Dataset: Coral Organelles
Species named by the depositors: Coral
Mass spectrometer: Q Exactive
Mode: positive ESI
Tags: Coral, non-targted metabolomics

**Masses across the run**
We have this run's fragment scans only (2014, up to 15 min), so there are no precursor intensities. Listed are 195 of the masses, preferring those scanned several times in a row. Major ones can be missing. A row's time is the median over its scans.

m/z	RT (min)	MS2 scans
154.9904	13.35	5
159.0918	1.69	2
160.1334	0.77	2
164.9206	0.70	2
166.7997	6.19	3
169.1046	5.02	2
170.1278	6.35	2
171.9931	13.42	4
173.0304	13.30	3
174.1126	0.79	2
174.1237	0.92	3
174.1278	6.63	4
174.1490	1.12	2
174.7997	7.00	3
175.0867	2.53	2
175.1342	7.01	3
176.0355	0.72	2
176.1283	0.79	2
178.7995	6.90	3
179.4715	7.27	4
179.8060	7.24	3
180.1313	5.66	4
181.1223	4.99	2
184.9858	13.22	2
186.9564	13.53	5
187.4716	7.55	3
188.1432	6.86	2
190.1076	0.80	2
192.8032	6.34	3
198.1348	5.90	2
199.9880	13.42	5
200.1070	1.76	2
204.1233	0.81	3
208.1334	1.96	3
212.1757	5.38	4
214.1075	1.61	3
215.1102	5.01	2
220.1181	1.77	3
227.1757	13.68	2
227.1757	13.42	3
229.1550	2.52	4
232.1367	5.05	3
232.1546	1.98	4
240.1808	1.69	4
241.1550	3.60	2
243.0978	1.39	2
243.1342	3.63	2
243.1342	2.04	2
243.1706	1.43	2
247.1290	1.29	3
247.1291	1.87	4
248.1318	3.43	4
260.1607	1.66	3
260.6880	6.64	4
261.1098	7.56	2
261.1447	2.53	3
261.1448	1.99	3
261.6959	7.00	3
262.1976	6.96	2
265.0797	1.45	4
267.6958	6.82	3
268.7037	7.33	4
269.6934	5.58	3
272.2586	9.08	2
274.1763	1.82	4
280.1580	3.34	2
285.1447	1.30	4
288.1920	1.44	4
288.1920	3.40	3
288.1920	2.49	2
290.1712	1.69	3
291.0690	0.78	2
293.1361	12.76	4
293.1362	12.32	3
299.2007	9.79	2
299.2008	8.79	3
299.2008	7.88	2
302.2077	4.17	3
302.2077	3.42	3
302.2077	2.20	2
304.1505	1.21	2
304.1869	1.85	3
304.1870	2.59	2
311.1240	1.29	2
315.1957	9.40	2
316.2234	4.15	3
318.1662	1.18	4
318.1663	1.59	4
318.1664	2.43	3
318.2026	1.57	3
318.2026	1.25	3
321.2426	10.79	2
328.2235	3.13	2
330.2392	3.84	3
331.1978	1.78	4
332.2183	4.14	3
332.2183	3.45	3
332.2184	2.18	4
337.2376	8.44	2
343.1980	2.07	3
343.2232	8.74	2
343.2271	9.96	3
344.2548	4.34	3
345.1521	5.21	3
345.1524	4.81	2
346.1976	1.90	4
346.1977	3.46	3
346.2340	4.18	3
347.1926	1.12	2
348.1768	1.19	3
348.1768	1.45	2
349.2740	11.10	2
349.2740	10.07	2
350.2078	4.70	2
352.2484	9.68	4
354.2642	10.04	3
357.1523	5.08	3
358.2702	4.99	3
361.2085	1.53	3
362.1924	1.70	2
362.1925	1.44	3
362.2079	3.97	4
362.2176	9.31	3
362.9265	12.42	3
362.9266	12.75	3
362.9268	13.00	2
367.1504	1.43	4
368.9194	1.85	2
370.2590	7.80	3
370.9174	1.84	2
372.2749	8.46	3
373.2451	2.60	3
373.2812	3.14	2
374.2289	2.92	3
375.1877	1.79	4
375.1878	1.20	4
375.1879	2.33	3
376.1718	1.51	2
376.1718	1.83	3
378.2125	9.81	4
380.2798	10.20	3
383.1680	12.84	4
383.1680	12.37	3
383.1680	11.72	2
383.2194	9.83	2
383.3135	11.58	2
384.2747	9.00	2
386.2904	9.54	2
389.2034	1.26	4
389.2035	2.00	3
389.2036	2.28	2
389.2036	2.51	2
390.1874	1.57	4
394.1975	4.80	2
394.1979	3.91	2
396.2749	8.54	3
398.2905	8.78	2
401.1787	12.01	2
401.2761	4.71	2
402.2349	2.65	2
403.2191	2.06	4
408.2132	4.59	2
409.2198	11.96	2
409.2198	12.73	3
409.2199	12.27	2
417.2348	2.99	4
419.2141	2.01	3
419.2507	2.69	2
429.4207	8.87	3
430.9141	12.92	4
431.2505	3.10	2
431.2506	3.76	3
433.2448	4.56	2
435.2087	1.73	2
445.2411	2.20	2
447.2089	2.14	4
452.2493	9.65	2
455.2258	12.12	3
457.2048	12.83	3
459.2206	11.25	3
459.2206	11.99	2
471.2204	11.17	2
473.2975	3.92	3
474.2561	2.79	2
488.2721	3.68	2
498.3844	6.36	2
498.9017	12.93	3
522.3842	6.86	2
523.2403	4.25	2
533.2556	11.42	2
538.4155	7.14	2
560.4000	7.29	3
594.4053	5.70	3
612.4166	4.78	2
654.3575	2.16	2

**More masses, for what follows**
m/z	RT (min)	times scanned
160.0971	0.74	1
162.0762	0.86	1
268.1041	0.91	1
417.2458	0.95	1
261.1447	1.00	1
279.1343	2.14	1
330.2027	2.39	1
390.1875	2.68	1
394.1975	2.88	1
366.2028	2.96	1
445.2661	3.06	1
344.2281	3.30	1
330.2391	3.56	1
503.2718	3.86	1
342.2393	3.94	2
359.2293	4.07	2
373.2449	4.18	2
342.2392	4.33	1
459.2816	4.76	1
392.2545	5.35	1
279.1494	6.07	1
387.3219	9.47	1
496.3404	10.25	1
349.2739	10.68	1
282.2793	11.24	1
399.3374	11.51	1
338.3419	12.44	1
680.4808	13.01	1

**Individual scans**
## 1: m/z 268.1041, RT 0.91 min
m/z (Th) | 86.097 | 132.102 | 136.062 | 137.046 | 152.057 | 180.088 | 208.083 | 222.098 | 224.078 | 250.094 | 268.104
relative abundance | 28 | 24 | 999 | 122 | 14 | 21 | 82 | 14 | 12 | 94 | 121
Adenosine, Nc1ncnc2c1ncn2C1OC(CO)C(O)C1O; C10H13N5O4, [M+H]+. No standard was run. Estimated probability 0.90. Class: Purine nucleosides.
Possible structures for C10H13N5O4 [M+H]+ (probability): 90% Adenosine, Nc1ncnc2c1ncn2C1OC(CO)C(O)C1O | 10% something else
Fragment ions: 136.062 C5H6N5+ protonated adenine | 137.046 C5H5N4O+ (C5H9NO3 lost) | 208.083 C8H10N5O2+ (C2H4O2 lost) | 250.094 C10H12N5O3+ (H2O lost) | 268.104 C10H14N5O4+ precursor

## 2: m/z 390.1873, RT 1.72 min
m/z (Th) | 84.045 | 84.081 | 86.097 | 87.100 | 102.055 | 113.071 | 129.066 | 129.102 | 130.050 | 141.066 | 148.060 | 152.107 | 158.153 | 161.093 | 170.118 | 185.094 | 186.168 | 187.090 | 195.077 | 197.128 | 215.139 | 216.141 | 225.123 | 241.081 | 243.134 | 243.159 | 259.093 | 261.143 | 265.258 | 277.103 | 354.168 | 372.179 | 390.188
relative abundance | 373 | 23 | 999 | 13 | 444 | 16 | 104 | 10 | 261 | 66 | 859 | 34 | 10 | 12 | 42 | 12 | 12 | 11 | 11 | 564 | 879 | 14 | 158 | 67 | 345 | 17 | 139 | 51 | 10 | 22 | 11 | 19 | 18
[M+H]+ of C16H27N3O8; a weak lead is Glu-Leu-Glu, CC(C)CC(NC(=O)C(N)CCC(=O)O)C(=O)NC(CCC(=O)O)C(=O)O or something close to it. Estimated probability 0.63. Class: Polypeptides.
Fragment ions: 84.045 C4H6NO+ | 86.097 C5H12N+ | 102.055 C4H8NO2+ | 129.066 C5H9N2O2+ | 130.050 C5H8NO3+ | 141.066 C6H9N2O2+ | 148.060 C5H10NO4+ | 170.118 C9H16NO2+ | 197.128 C10H17N2O2+ (C6H11NO6 lost) | 215.139 C10H19N2O3+ (C6H9NO5 lost) | 225.123 C11H17N2O3+ (C5H11NO5 lost) | 241.081 C10H13N2O5+ (C6H15NO3 lost) | 243.134 C11H19N2O4+ (C5H9NO4 lost) | 259.093 C10H15N2O6+ (C6H13NO2 lost) | 390.188 C16H28N3O8+ precursor

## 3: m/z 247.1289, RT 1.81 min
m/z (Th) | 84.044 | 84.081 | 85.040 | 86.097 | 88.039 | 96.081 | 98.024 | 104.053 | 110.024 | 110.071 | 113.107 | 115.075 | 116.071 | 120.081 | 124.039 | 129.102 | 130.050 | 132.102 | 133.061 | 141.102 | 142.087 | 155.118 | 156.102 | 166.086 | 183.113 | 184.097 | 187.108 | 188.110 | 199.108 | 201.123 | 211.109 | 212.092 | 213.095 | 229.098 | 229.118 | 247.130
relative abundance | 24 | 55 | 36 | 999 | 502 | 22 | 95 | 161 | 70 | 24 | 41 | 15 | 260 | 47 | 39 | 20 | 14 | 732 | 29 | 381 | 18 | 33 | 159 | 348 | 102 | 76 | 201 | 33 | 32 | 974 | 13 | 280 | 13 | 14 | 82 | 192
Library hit: aspartylleucine; C10H18N2O5; [M+H]+; CC(C)CC(NC(=O)C(N)CC(=O)O)C(=O)O. Isomers are not excluded. Compound class: Carboxylic acids and derivatives.
Fragment ions: 84.044 C4H6NO+ (C6H13NO4 lost) | 84.081 C5H10N+ (C5H9NO5 lost) | 85.040 C3H5N2O+ (C7H14O4 lost) | 86.097 C5H12N+ (C5H7NO5 lost) | 88.039 C3H6NO2+ (C7H13NO3 lost) | 98.024 C4H4NO2+ (C6H15NO3 lost) | 110.024 C5H4NO2+ | 113.107 C6H13N2+ (C4H6O5 lost) | 116.071 C5H10NO2+ (C5H9NO3 lost) | 120.081 C8H10N+ | 124.039 C6H6NO2+ | 129.102 C6H13N2O+ (C4H6O4 lost) | 132.102 C6H14NO2+ (C4H5NO3 lost) | 141.102 C7H13N2O+ (C3H6O4 lost) | 155.118 C8H15N2O+ (C2H4O4 lost) | 156.102 C8H14NO2+ (C2H5NO3 lost) | 166.086 C9H12NO2+ | 183.113 C9H15N2O2+ (CH2O2 + H2O lost) | 184.097 C9H14NO3+ (CH5NO2 lost) | 187.108 C8H15N2O3+ (C2H4O2 lost) | 201.123 C9H17N2O3+ (CH2O2 lost) | 212.092 C10H14NO4+ (H2O + NH3 lost) | 229.118 C10H17N2O4+ (H2O lost) | 247.130 C10H19N2O5+ precursor

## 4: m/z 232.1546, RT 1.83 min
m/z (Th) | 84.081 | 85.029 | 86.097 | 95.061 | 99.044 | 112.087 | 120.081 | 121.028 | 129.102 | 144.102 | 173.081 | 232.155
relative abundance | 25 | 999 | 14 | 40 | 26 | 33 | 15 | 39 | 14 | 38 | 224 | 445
[M+H]+ of CAR 4:0, C11H21NO4 (rule-based lipid annotation).
Fragment ions: 85.029 C4H5O2+ (C7H17NO2 lost) | 173.081 C8H13O4+ (C3H9N lost) | 232.155 C11H22NO4+ precursor

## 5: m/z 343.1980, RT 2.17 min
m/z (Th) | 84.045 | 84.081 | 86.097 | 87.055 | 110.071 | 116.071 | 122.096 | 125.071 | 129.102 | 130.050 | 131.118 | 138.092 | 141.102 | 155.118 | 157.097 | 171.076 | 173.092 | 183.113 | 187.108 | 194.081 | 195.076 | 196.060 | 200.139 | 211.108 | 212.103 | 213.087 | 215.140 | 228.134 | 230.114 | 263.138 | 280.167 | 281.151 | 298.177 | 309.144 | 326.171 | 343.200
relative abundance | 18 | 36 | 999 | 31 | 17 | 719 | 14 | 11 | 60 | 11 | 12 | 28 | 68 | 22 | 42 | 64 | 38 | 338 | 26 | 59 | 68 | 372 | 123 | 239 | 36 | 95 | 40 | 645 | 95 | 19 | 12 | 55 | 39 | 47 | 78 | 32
[M+H]+ of C15H26N4O5; a weak lead is Leu-Asn-Pro, CC(C)CC(N)C(=O)NC(CC(N)=O)C(=O)N1CCCC1C(=O)O or something close to it. Estimated probability 0.54. Class: Polypeptides.
Fragment ions: 86.097 C5H12N+ | 116.071 C5H10NO2+ | 129.102 C6H13N2O+ | 141.102 C7H13N2O+ | 157.097 C7H13N2O2+ (C8H14N2O3 lost) | 171.076 C7H11N2O3+ (C8H16N2O2 lost) | 183.113 C9H15N2O2+ (C6H12N2O3 lost) | 194.081 C10H12NO3+ (C5H15N3O2 lost) | 195.076 C9H11N2O3+ (C6H16N2O2 lost) | 196.060 C9H10NO4+ (C6H17N3O lost) | 200.139 C9H18N3O2+ (C6H9NO3 lost) | 211.108 C10H15N2O3+ (C5H12N2O2 lost) | 213.087 C9H13N2O4+ (C6H14N2O lost) | 215.140 C10H19N2O3+ (C5H8N2O2 lost) | 228.134 C10H18N3O3+ (C5H9NO2 lost) | 230.114 C9H16N3O4+ (C6H11NO lost) | 281.151 C14H21N2O4+ (CH6N2O lost) | 326.171 C15H24N3O5+ (NH3 lost) | 343.200 C15H27N4O5+ precursor

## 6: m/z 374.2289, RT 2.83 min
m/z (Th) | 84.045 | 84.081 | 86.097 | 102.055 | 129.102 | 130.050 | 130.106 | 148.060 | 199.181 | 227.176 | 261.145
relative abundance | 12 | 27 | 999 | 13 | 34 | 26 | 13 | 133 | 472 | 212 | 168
[M+H]+ of C17H31N3O6; a weak lead is Ile-Ile-Glu, CCC(C)C(N)C(=O)NC(C(=O)NC(CCC(=O)O)C(=O)O)C(C)CC or something close to it. Estimated probability 0.51.
Possible structures for C17H31N3O6 [M+H]+ (probability): 17% Ile-Ile-Glu, CCC(C)C(N)C(=O)NC(C(=O)NC(CCC(=O)O)C(=O)O)C(C)CC | 10% Leu-Leu-Glu, CC(C)CC(N)C(=O)NC(CC(C)C)C(=O)NC(CCC(=O)O)C(=O)O | 7% Ile-Leu-Glu, CCC(C)C(N)C(=O)NC(CC(C)C)C(=O)NC(CCC(=O)O)C(=O)O | 5% Leu-Ile-Glu, CCC(C)C(NC(=O)C(N)CC(C)C)C(=O)NC(CCC(=O)O)C(=O)O | 61% something else
Fragment ions: 86.097 C5H12N+ | 148.060 C5H10NO4+ | 199.181 C11H23N2O+ (C6H9NO5 lost) | 227.176 C12H23N2O2+ (C5H9NO4 lost) | 261.145 C11H21N2O5+ (C6H11NO lost)

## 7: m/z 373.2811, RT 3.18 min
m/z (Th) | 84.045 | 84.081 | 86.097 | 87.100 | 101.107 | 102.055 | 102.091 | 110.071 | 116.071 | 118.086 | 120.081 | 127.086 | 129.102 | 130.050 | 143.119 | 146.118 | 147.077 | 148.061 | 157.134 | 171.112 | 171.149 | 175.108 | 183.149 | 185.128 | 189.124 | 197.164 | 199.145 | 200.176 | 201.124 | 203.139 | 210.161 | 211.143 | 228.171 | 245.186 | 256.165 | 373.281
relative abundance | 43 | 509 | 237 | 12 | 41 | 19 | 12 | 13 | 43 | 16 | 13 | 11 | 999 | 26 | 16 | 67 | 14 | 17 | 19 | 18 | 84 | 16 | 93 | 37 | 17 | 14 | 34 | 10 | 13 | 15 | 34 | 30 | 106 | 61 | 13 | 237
[M+H]+ of C18H36N4O4; a weak lead is Lys-Ile-Leu, CCC(C)C(NC(=O)C(N)CCCCN)C(=O)NC(CC(C)C)C(=O)O or something close to it. Estimated probability 0.52. Class: Polypeptides.
Fragment ions: 84.045 C4H6NO+ | 84.081 C5H10N+ | 86.097 C5H12N+ | 101.107 C5H13N2+ | 116.071 C5H10NO2+ | 129.102 C6H13N2O+ | 146.118 C7H16NO2+ | 171.149 C9H19N2O+ | 183.149 C10H19N2O+ (C8H18N2O3 lost) | 228.171 C11H22N3O2+ (C7H15NO2 lost) | 245.186 C12H25N2O3+ (C6H12N2O lost) | 373.281 C18H37N4O4+ precursor

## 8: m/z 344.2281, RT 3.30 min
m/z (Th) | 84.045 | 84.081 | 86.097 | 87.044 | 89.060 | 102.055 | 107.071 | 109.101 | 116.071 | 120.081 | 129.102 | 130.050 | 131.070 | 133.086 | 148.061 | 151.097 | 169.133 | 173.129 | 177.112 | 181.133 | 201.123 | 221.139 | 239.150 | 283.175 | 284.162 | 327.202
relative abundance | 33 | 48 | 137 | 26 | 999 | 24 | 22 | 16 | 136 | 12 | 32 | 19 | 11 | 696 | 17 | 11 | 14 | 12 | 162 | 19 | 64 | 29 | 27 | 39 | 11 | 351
heptaethylene glycol, OCCOCCOCCOCCOCCOCCOCCO; C14H30O8, [M+NH4]+. No standard was run. Estimated probability 0.94. Class: Organooxygen compounds.
Possible structures for C14H30O8 [M+NH4]+ (probability): 94% heptaethylene glycol, OCCOCCOCCOCCOCCOCCOCCO | 6% something else
Fragment ions: 89.060 C4H9O2+ (*CCOCCO) | 133.086 C6H13O3+ (*CCOCCOCCO) | 177.112 C8H17O4+ (*CCOCCOCCOCCO) | 327.202 C14H31O8+ (NH3 lost)

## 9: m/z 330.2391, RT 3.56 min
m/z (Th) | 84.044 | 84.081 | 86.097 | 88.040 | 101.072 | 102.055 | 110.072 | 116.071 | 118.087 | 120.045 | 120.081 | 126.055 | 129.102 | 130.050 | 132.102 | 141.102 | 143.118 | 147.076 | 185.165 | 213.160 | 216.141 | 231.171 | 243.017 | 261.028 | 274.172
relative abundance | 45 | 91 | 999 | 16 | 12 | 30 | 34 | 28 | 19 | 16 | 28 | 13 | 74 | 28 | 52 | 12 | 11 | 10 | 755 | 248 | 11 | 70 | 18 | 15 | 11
[M+H]+ of C16H31N3O4; a weak lead is Ile-Val-Val, CCC(C)C(N)C(=O)NC(C(=O)NC(C(=O)O)C(C)C)C(C)C or something close to it. Estimated probability 0.52. Class: Polypeptides.
Possible structures for C16H31N3O4 [M+H]+ (probability): 22% Ile-Val-Val, CCC(C)C(N)C(=O)NC(C(=O)NC(C(=O)O)C(C)C)C(C)C | 19% Leu-Val-Val, CC(C)CC(N)C(=O)NC(C(=O)NC(C(=O)O)C(C)C)C(C)C | 3% Val-Leu-Val, CC(C)CC(NC(=O)C(N)C(C)C)C(=O)NC(C(=O)O)C(C)C | 56% something else
Fragment ions: 84.044 C4H6NO+ | 84.081 C5H10N+ | 86.097 C5H12N+ | 129.102 C6H13N2O+ | 132.102 C6H14NO2+ (C10H18N2O2 lost) | 185.165 C10H21N2O+ (C6H11NO3 lost) | 213.160 C11H21N2O2+ (C5H11NO2 lost) | 231.171 C11H23N2O3+ (C5H9NO lost)

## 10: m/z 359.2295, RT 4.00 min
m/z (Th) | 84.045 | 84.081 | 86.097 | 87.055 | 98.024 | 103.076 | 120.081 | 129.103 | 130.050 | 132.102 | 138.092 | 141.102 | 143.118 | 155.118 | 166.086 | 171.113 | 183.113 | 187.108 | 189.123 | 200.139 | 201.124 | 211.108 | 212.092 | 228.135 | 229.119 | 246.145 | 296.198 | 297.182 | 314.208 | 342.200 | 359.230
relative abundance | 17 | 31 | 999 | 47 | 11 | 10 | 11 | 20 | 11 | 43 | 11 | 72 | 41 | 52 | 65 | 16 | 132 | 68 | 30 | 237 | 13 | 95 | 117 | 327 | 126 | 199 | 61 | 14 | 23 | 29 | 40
[M+H]+ of C16H30N4O5; a weak lead is Leu-Asn-Ile, CCC(C)C(NC(=O)C(CC(N)=O)NC(=O)C(N)CC(C)C)C(=O)O or something close to it. Estimated probability 0.52.
Possible structures for C16H30N4O5 [M+H]+ (probability): 17% Leu-Asn-Ile, CCC(C)C(NC(=O)C(CC(N)=O)NC(=O)C(N)CC(C)C)C(=O)O | 12% Ile-Asn-Ile, CCC(C)C(N)C(=O)NC(CC(N)=O)C(=O)NC(C(=O)O)C(C)CC | 7% Ile-Asn-Leu, CCC(C)C(N)C(=O)NC(CC(N)=O)C(=O)NC(CC(C)C)C(=O)O | 6% Leu-Asn-Leu, CC(C)CC(N)C(=O)NC(CC(N)=O)C(=O)NC(CC(C)C)C(=O)O | 58% something else
Fragment ions: 86.097 C5H12N+ | 87.055 C3H7N2O+ | 132.102 C6H14NO2+ | 141.102 C7H13N2O+ | 143.118 C7H15N2O+ | 155.118 C8H15N2O+ | 166.086 C9H12NO2+ (C7H19N3O3 lost) | 183.113 C9H15N2O2+ (C7H16N2O3 lost) | 187.108 C8H15N2O3+ (C8H16N2O2 lost) | 200.139 C9H18N3O2+ (C7H13NO3 lost) | 211.108 C10H15N2O3+ (C6H16N2O2 lost) | 212.092 C10H14NO4+ (C6H17N3O lost) | 228.135 C10H18N3O3+ (C6H13NO2 lost) | 229.119 C10H17N2O4+ (C6H14N2O lost) | 246.145 C10H20N3O4+ (C6H11NO lost) | 296.198 C15H26N3O3+ (CH5NO2 lost) | 359.230 C16H31N4O5+ precursor

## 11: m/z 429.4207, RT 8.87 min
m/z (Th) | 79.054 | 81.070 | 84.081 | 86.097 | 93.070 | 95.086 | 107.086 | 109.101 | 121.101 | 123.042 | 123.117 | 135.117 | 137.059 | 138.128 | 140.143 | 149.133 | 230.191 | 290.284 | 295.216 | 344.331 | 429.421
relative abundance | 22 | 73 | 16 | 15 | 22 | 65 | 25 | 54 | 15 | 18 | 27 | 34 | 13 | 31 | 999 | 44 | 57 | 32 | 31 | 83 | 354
[M+H]+ of C29H52N2; a weak lead is CC(C)=CCNCCCCN(CC=C(C)C)CC1C(C)=CCC2C(C)(C)CCCC12C or something close to it. Estimated probability 0.51.
Possible structures for C29H52N2 [M+H]+ (probability): 35% CC(C)=CCNCCCCN(CC=C(C)C)CC1C(C)=CCC2C(C)(C)CCCC12C | 65% something else
Fragment ions: 81.070 C6H9+ | 95.086 C7H11+ | 109.101 C8H13+ | 140.143 C9H18N+ | 149.133 C11H17+ | 230.191 C16H24N+ (C13H29N lost) | 344.331 C24H42N+ (C5H11N lost) | 429.421 C29H53N2+ precursor

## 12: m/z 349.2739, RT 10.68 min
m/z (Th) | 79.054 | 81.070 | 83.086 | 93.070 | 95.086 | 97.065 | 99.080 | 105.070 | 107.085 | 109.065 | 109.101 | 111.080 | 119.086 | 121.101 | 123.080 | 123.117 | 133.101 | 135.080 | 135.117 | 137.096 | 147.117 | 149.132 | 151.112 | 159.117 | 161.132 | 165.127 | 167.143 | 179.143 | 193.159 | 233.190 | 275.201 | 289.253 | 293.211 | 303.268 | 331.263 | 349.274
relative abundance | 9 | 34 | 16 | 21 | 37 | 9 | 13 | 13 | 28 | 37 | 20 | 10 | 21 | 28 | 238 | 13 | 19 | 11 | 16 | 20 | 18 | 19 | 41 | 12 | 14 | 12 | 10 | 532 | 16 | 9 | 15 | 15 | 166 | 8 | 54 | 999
[M+H]+ of C22H36O3; a weak lead is 12,15-Epoxy-13,14-dimethyleicosa-10,12,14-trienoic acid, CCCCCc1oc(C=CCCCCCCCCC(=O)O)c(C)c1C or something close to it. Estimated probability 0.52.
Possible structures for C22H36O3 [M+H]+ (probability): 33% 12,15-Epoxy-13,14-dimethyleicosa-10,12,14-trienoic acid, CCCCCc1oc(C=CCCCCCCCCC(=O)O)c(C)c1C | 67% something else
Fragment ions: 81.070 C6H9+ | 95.086 C7H11+ | 107.085 C8H11+ | 109.065 C7H9O+ | 121.101 C9H13+ | 123.080 C8H11O+ | 151.112 C10H15O+ (C12H22O2 lost) | 179.143 C12H19O+ (C10H18O2 lost) | 293.211 C18H29O3+ (C4H8 lost) | 331.263 C22H35O2+ (H2O lost) | 349.274 C22H37O3+ precursor

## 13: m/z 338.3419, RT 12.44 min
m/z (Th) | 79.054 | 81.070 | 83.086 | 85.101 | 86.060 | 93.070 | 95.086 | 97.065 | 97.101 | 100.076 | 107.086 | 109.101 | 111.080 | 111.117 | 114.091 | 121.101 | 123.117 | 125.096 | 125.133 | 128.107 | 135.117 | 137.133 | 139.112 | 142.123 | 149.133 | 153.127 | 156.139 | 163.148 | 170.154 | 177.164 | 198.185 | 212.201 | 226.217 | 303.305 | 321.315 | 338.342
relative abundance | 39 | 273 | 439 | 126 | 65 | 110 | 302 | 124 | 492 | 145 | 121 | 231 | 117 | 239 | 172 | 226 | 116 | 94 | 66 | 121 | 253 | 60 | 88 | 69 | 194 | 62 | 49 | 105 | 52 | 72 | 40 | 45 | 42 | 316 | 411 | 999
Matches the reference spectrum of FA 22:1 amide: C22H43NO, ion [M+H]+. Double-bond position and branching are not determined. Belongs to fatty acid amide.
Fragment ions: 81.070 C6H9+ | 83.086 C6H11+ | 85.101 C6H13+ | 86.060 C4H8NO+ | 93.070 C7H9+ | 95.086 C7H11+ | 97.065 C6H9O+ | 97.101 C7H13+ | 100.076 C5H10NO+ | 107.086 C8H11+ | 109.101 C8H13+ | 111.080 C7H11O+ | 111.117 C8H15+ | 114.091 C6H12NO+ | 121.101 C9H13+ | 123.117 C9H15+ | 125.096 C8H13O+ | 125.133 C9H17+ | 128.107 C7H14NO+ | 135.117 C10H15+ | 137.133 C10H17+ | 139.112 C9H15O+ (C13H29N lost) | 142.123 C8H16NO+ (C14H28 lost) | 149.133 C11H17+ | 153.127 C10H17O+ (C12H27N lost) | 156.139 C9H18NO+ (C13H26 lost) | 163.148 C12H19+ | 170.154 C10H20NO+ (C12H24 lost) | 177.164 C13H21+ | 198.185 C12H24NO+ (C10H20 lost) | 212.201 C13H26NO+ (C9H18 lost) | 226.217 C14H28NO+ (C8H16 lost) | 303.305 C22H39+ (H2O + NH3 lost) | 321.315 C22H41O+ (NH3 lost) | 338.342 C22H44NO+ precursor

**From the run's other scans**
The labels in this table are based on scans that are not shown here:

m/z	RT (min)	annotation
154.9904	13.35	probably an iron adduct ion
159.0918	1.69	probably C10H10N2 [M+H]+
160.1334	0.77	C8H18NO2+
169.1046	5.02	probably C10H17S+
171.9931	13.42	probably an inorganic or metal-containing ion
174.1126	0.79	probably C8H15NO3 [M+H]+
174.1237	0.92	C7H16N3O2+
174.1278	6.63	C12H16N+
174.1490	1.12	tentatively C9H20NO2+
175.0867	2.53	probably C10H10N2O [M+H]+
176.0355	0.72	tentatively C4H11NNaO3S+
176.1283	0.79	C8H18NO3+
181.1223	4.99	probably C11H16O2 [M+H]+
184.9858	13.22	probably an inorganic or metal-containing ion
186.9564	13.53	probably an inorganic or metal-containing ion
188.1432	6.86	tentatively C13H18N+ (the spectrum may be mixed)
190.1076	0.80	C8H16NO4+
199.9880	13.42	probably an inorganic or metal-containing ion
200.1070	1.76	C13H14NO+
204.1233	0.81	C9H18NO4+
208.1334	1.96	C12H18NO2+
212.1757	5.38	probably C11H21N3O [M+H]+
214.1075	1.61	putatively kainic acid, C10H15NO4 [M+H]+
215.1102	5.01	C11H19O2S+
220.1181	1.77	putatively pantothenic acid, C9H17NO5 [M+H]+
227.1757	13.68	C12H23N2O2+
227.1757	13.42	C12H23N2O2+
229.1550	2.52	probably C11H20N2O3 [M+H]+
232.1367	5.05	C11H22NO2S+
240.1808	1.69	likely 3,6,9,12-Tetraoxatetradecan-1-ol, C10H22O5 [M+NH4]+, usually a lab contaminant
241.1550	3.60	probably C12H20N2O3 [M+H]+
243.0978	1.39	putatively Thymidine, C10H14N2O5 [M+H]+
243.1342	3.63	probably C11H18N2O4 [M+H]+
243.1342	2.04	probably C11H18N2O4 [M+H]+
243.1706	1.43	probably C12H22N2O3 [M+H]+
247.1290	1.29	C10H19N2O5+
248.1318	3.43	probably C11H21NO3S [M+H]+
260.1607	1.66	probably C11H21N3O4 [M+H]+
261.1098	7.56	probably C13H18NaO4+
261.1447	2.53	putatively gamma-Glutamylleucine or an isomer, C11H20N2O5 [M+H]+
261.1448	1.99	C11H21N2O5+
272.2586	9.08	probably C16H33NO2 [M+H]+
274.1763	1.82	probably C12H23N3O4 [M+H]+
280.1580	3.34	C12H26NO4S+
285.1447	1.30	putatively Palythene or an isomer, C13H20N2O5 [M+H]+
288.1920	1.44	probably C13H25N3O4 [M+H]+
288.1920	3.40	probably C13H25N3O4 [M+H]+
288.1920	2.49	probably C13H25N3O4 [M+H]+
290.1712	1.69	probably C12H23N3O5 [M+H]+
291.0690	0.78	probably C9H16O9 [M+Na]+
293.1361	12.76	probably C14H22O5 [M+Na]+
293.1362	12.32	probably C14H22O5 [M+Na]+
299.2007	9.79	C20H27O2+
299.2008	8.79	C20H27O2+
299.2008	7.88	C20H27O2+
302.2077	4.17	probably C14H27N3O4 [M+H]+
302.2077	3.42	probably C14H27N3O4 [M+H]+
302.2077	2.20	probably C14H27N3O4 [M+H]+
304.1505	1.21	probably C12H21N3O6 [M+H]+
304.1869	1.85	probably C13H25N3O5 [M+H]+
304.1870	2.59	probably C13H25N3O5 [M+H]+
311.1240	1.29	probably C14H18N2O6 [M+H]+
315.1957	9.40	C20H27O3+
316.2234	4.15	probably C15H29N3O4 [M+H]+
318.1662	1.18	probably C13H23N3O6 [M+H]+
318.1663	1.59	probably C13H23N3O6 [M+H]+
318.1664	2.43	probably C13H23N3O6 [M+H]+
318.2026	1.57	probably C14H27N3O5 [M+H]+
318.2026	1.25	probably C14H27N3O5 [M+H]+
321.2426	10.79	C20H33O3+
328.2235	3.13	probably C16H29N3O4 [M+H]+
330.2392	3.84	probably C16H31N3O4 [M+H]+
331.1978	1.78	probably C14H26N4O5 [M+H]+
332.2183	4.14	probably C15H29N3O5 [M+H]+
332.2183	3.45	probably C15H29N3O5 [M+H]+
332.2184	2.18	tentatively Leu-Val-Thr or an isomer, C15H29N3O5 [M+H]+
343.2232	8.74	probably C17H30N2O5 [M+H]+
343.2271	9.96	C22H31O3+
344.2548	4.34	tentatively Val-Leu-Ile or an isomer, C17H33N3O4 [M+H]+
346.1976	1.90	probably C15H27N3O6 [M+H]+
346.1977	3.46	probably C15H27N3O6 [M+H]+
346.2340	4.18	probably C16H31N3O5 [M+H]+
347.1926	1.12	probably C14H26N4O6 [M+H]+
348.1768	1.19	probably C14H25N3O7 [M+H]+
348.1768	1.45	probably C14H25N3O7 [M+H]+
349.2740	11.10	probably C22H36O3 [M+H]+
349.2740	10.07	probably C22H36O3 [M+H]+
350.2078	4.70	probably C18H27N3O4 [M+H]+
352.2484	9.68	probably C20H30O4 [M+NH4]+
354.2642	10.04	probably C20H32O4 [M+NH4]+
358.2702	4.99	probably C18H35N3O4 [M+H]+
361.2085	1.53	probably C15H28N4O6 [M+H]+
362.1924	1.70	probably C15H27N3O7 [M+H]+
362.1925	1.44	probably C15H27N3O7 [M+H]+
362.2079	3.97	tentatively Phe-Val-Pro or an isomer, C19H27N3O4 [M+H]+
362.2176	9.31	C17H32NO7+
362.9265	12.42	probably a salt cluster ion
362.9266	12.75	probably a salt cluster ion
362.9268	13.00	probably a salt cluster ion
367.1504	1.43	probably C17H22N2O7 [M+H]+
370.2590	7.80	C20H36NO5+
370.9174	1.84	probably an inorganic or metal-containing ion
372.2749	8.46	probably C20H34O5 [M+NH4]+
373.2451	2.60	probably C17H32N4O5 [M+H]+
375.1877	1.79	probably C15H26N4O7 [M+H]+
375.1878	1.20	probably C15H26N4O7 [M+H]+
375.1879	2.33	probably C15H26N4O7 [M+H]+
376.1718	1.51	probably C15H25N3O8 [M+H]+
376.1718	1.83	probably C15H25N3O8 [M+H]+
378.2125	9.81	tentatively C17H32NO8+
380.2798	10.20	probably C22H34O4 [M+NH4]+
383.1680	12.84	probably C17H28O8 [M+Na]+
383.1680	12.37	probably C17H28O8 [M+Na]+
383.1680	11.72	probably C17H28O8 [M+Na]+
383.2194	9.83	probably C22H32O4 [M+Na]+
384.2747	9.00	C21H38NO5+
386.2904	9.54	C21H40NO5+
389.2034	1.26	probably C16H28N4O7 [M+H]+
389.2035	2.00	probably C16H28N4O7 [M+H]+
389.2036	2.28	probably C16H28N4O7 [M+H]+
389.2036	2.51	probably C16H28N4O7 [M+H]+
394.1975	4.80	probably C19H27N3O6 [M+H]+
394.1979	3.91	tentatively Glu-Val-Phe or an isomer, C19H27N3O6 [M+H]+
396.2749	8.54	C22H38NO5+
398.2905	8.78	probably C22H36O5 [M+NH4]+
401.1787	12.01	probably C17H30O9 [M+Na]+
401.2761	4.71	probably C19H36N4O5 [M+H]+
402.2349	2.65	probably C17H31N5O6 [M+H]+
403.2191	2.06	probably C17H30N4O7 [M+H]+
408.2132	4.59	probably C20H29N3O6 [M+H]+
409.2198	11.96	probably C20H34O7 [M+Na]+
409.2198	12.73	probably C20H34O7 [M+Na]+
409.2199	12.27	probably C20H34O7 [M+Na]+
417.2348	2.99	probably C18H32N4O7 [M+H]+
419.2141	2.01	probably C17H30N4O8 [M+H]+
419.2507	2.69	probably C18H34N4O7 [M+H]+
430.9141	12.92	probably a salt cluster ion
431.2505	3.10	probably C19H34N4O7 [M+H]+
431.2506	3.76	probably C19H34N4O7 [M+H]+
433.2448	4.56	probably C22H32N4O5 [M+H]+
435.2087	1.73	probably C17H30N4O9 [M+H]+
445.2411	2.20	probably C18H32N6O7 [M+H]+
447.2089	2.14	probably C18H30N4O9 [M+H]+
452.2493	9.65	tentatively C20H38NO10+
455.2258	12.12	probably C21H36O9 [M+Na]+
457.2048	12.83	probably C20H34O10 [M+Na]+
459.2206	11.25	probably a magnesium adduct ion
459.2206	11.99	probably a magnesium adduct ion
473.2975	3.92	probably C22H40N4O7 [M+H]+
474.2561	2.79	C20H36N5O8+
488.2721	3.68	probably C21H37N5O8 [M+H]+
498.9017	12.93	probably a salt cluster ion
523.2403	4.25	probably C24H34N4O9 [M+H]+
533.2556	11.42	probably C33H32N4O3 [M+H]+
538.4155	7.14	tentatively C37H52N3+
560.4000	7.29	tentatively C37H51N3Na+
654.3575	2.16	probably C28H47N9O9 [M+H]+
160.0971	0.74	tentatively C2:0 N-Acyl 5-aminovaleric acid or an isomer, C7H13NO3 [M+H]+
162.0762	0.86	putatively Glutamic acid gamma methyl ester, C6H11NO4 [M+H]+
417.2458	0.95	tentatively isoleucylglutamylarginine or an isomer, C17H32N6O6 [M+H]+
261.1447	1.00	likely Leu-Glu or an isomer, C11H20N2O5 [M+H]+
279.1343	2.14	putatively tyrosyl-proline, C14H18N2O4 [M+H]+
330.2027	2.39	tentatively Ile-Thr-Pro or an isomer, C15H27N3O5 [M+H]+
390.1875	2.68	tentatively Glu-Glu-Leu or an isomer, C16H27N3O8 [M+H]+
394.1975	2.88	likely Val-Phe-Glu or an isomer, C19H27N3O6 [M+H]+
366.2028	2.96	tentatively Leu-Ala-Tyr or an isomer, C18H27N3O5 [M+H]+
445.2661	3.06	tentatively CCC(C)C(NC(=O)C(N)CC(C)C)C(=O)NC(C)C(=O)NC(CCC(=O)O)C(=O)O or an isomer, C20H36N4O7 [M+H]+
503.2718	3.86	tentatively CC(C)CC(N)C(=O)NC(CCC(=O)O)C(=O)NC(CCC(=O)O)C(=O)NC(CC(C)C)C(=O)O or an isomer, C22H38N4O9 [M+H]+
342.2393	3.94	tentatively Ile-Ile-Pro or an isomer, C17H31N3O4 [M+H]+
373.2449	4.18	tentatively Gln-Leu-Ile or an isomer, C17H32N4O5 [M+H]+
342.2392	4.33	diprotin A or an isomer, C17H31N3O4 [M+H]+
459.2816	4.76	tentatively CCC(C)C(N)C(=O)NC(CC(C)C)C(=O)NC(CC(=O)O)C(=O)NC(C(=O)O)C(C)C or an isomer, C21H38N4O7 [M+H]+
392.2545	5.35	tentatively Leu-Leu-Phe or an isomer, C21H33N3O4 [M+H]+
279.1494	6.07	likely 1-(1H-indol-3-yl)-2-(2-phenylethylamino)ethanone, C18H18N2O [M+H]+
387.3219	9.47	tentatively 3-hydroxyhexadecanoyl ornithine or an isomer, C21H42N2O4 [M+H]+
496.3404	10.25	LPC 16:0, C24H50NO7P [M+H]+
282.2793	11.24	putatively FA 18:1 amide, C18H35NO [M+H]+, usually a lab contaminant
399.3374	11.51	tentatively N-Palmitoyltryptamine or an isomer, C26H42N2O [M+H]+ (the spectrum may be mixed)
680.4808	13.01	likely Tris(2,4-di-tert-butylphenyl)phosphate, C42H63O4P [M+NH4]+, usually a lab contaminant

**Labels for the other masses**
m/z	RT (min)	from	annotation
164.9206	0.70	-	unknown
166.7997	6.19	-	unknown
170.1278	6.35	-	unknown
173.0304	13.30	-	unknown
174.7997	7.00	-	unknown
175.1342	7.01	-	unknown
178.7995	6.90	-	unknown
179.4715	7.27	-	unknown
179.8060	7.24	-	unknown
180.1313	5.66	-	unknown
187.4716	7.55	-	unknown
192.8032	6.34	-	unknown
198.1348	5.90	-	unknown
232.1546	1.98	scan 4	CAR 4:0, C11H21NO4 [M+H]+
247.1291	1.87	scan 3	putatively aspartylleucine or an isomer, C10H18N2O5 [M+H]+
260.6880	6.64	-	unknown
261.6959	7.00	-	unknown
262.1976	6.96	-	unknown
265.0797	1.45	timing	probably [M+Na]+ of the molecule that gives 243.0978 (putatively Thymidine)
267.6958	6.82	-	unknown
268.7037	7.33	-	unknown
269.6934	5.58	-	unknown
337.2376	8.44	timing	probably [M+H-H2O]+ of the molecule that gives 372.2749 (C20H34O5)
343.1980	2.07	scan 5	tentatively Leu-Asn-Pro or an isomer, C15H26N4O5 [M+H]+
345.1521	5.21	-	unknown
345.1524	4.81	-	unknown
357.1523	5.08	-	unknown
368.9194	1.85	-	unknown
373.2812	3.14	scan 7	tentatively Lys-Ile-Leu or an isomer, C18H36N4O4 [M+H]+
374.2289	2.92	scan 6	tentatively Ile-Ile-Glu or an isomer, C17H31N3O6 [M+H]+
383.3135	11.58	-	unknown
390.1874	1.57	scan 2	tentatively Glu-Leu-Glu or an isomer, C16H27N3O8 [M+H]+
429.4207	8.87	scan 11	tentatively CC(C)=CCNCCCCN(CC=C(C)C)CC1C(C)=CCC2C(C)(C)CCCC12C or an isomer, C29H52N2 [M+H]+
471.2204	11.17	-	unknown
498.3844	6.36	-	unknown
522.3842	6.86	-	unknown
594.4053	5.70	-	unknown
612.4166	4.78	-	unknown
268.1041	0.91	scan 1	Adenosine, C10H13N5O4 [M+H]+
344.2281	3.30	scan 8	heptaethylene glycol, C14H30O8 [M+NH4]+, usually a lab contaminant
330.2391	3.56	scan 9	tentatively Ile-Val-Val or an isomer, C16H31N3O4 [M+H]+
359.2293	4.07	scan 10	tentatively Leu-Asn-Ile or an isomer, C16H30N4O5 [M+H]+
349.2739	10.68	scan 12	tentatively 12,15-Epoxy-13,14-dimethyleicosa-10,12,14-trienoic acid or an isomer, C22H36O3 [M+H]+
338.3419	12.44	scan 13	putatively FA 22:1 amide, C22H43NO [M+H]+, usually a lab contaminant

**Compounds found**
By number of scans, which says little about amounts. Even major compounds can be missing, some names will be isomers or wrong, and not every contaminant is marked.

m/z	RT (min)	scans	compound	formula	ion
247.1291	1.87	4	putatively aspartylleucine or an isomer	C10H18N2O5	[M+H]+
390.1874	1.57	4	tentatively Glu-Leu-Glu or an isomer	C16H27N3O8	[M+H]+
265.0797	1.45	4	putatively Thymidine	C10H14N2O5	probably [M+Na]+
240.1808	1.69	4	likely 3,6,9,12-Tetraoxatetradecan-1-ol, usually a lab contaminant	C10H22O5	[M+NH4]+
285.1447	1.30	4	putatively Palythene or an isomer	C13H20N2O5	[M+H]+
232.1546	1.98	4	CAR 4:0	C11H21NO4	[M+H]+
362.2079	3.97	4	tentatively Phe-Val-Pro or an isomer	C19H27N3O4	[M+H]+
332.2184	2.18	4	tentatively Leu-Val-Thr or an isomer	C15H29N3O5	[M+H]+
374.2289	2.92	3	tentatively Ile-Ile-Glu or an isomer	C17H31N3O6	[M+H]+
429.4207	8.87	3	tentatively CC(C)=CCNCCCCN(CC=C(C)C)CC1C(C)=CCC2C(C)(C)CCCC12C or an isomer	C29H52N2	[M+H]+
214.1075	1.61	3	putatively kainic acid	C10H15NO4	[M+H]+
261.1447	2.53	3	putatively gamma-Glutamylleucine or an isomer	C11H20N2O5	[M+H]+
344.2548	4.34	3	tentatively Val-Leu-Ile or an isomer	C17H33N3O4	[M+H]+
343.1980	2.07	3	tentatively Leu-Asn-Pro or an isomer	C15H26N4O5	[M+H]+
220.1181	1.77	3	putatively pantothenic acid	C9H17NO5	[M+H]+
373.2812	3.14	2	tentatively Lys-Ile-Leu or an isomer	C18H36N4O4	[M+H]+
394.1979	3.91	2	tentatively Glu-Val-Phe or an isomer	C19H27N3O6	[M+H]+
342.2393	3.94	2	tentatively Ile-Ile-Pro or an isomer	C17H31N3O4	[M+H]+
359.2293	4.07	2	tentatively Leu-Asn-Ile or an isomer	C16H30N4O5	[M+H]+
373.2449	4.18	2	tentatively Gln-Leu-Ile or an isomer	C17H32N4O5	[M+H]+
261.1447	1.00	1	likely Leu-Glu or an isomer	C11H20N2O5	[M+H]+
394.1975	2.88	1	likely Val-Phe-Glu or an isomer	C19H27N3O6	[M+H]+
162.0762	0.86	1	putatively Glutamic acid gamma methyl ester	C6H11NO4	[M+H]+
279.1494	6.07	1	likely 1-(1H-indol-3-yl)-2-(2-phenylethylamino)ethanone	C18H18N2O	[M+H]+
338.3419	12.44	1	putatively FA 22:1 amide, usually a lab contaminant	C22H43NO	[M+H]+
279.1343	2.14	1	putatively tyrosyl-proline	C14H18N2O4	[M+H]+
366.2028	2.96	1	tentatively Leu-Ala-Tyr or an isomer	C18H27N3O5	[M+H]+
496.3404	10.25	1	LPC 16:0	C24H50NO7P	[M+H]+
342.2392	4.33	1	diprotin A or an isomer	C17H31N3O4	[M+H]+
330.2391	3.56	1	tentatively Ile-Val-Val or an isomer	C16H31N3O4	[M+H]+
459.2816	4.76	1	tentatively CCC(C)C(N)C(=O)NC(CC(C)C)C(=O)NC(CC(=O)O)C(=O)NC(C(=O)O)C(C)C or an isomer	C21H38N4O7	[M+H]+
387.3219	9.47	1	tentatively 3-hydroxyhexadecanoyl ornithine or an isomer	C21H42N2O4	[M+H]+
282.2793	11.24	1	putatively FA 18:1 amide, usually a lab contaminant	C18H35NO	[M+H]+
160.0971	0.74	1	tentatively C2:0 N-Acyl 5-aminovaleric acid or an isomer	C7H13NO3	[M+H]+
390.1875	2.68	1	tentatively Glu-Glu-Leu or an isomer	C16H27N3O8	[M+H]+
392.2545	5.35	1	tentatively Leu-Leu-Phe or an isomer	C21H33N3O4	[M+H]+
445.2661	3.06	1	tentatively CCC(C)C(NC(=O)C(N)CC(C)C)C(=O)NC(C)C(=O)NC(CCC(=O)O)C(=O)O or an isomer	C20H36N4O7	[M+H]+
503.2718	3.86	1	tentatively CC(C)CC(N)C(=O)NC(CCC(=O)O)C(=O)NC(CCC(=O)O)C(=O)NC(CC(C)C)C(=O)O or an isomer	C22H38N4O9	[M+H]+
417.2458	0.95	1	tentatively isoleucylglutamylarginine or an isomer	C17H32N6O6	[M+H]+
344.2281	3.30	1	heptaethylene glycol, usually a lab contaminant	C14H30O8	[M+NH4]+
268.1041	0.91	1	Adenosine	C10H13N5O4	[M+H]+
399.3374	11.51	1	tentatively N-Palmitoyltryptamine or an isomer (the spectrum may be mixed)	C26H42N2O	[M+H]+
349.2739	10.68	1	tentatively 12,15-Epoxy-13,14-dimethyleicosa-10,12,14-trienoic acid or an isomer	C22H36O3	[M+H]+
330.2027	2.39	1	tentatively Ile-Thr-Pro or an isomer	C15H27N3O5	[M+H]+
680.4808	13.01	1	likely Tris(2,4-di-tert-butylphenyl)phosphate, usually a lab contaminant	C42H63O4P	[M+NH4]+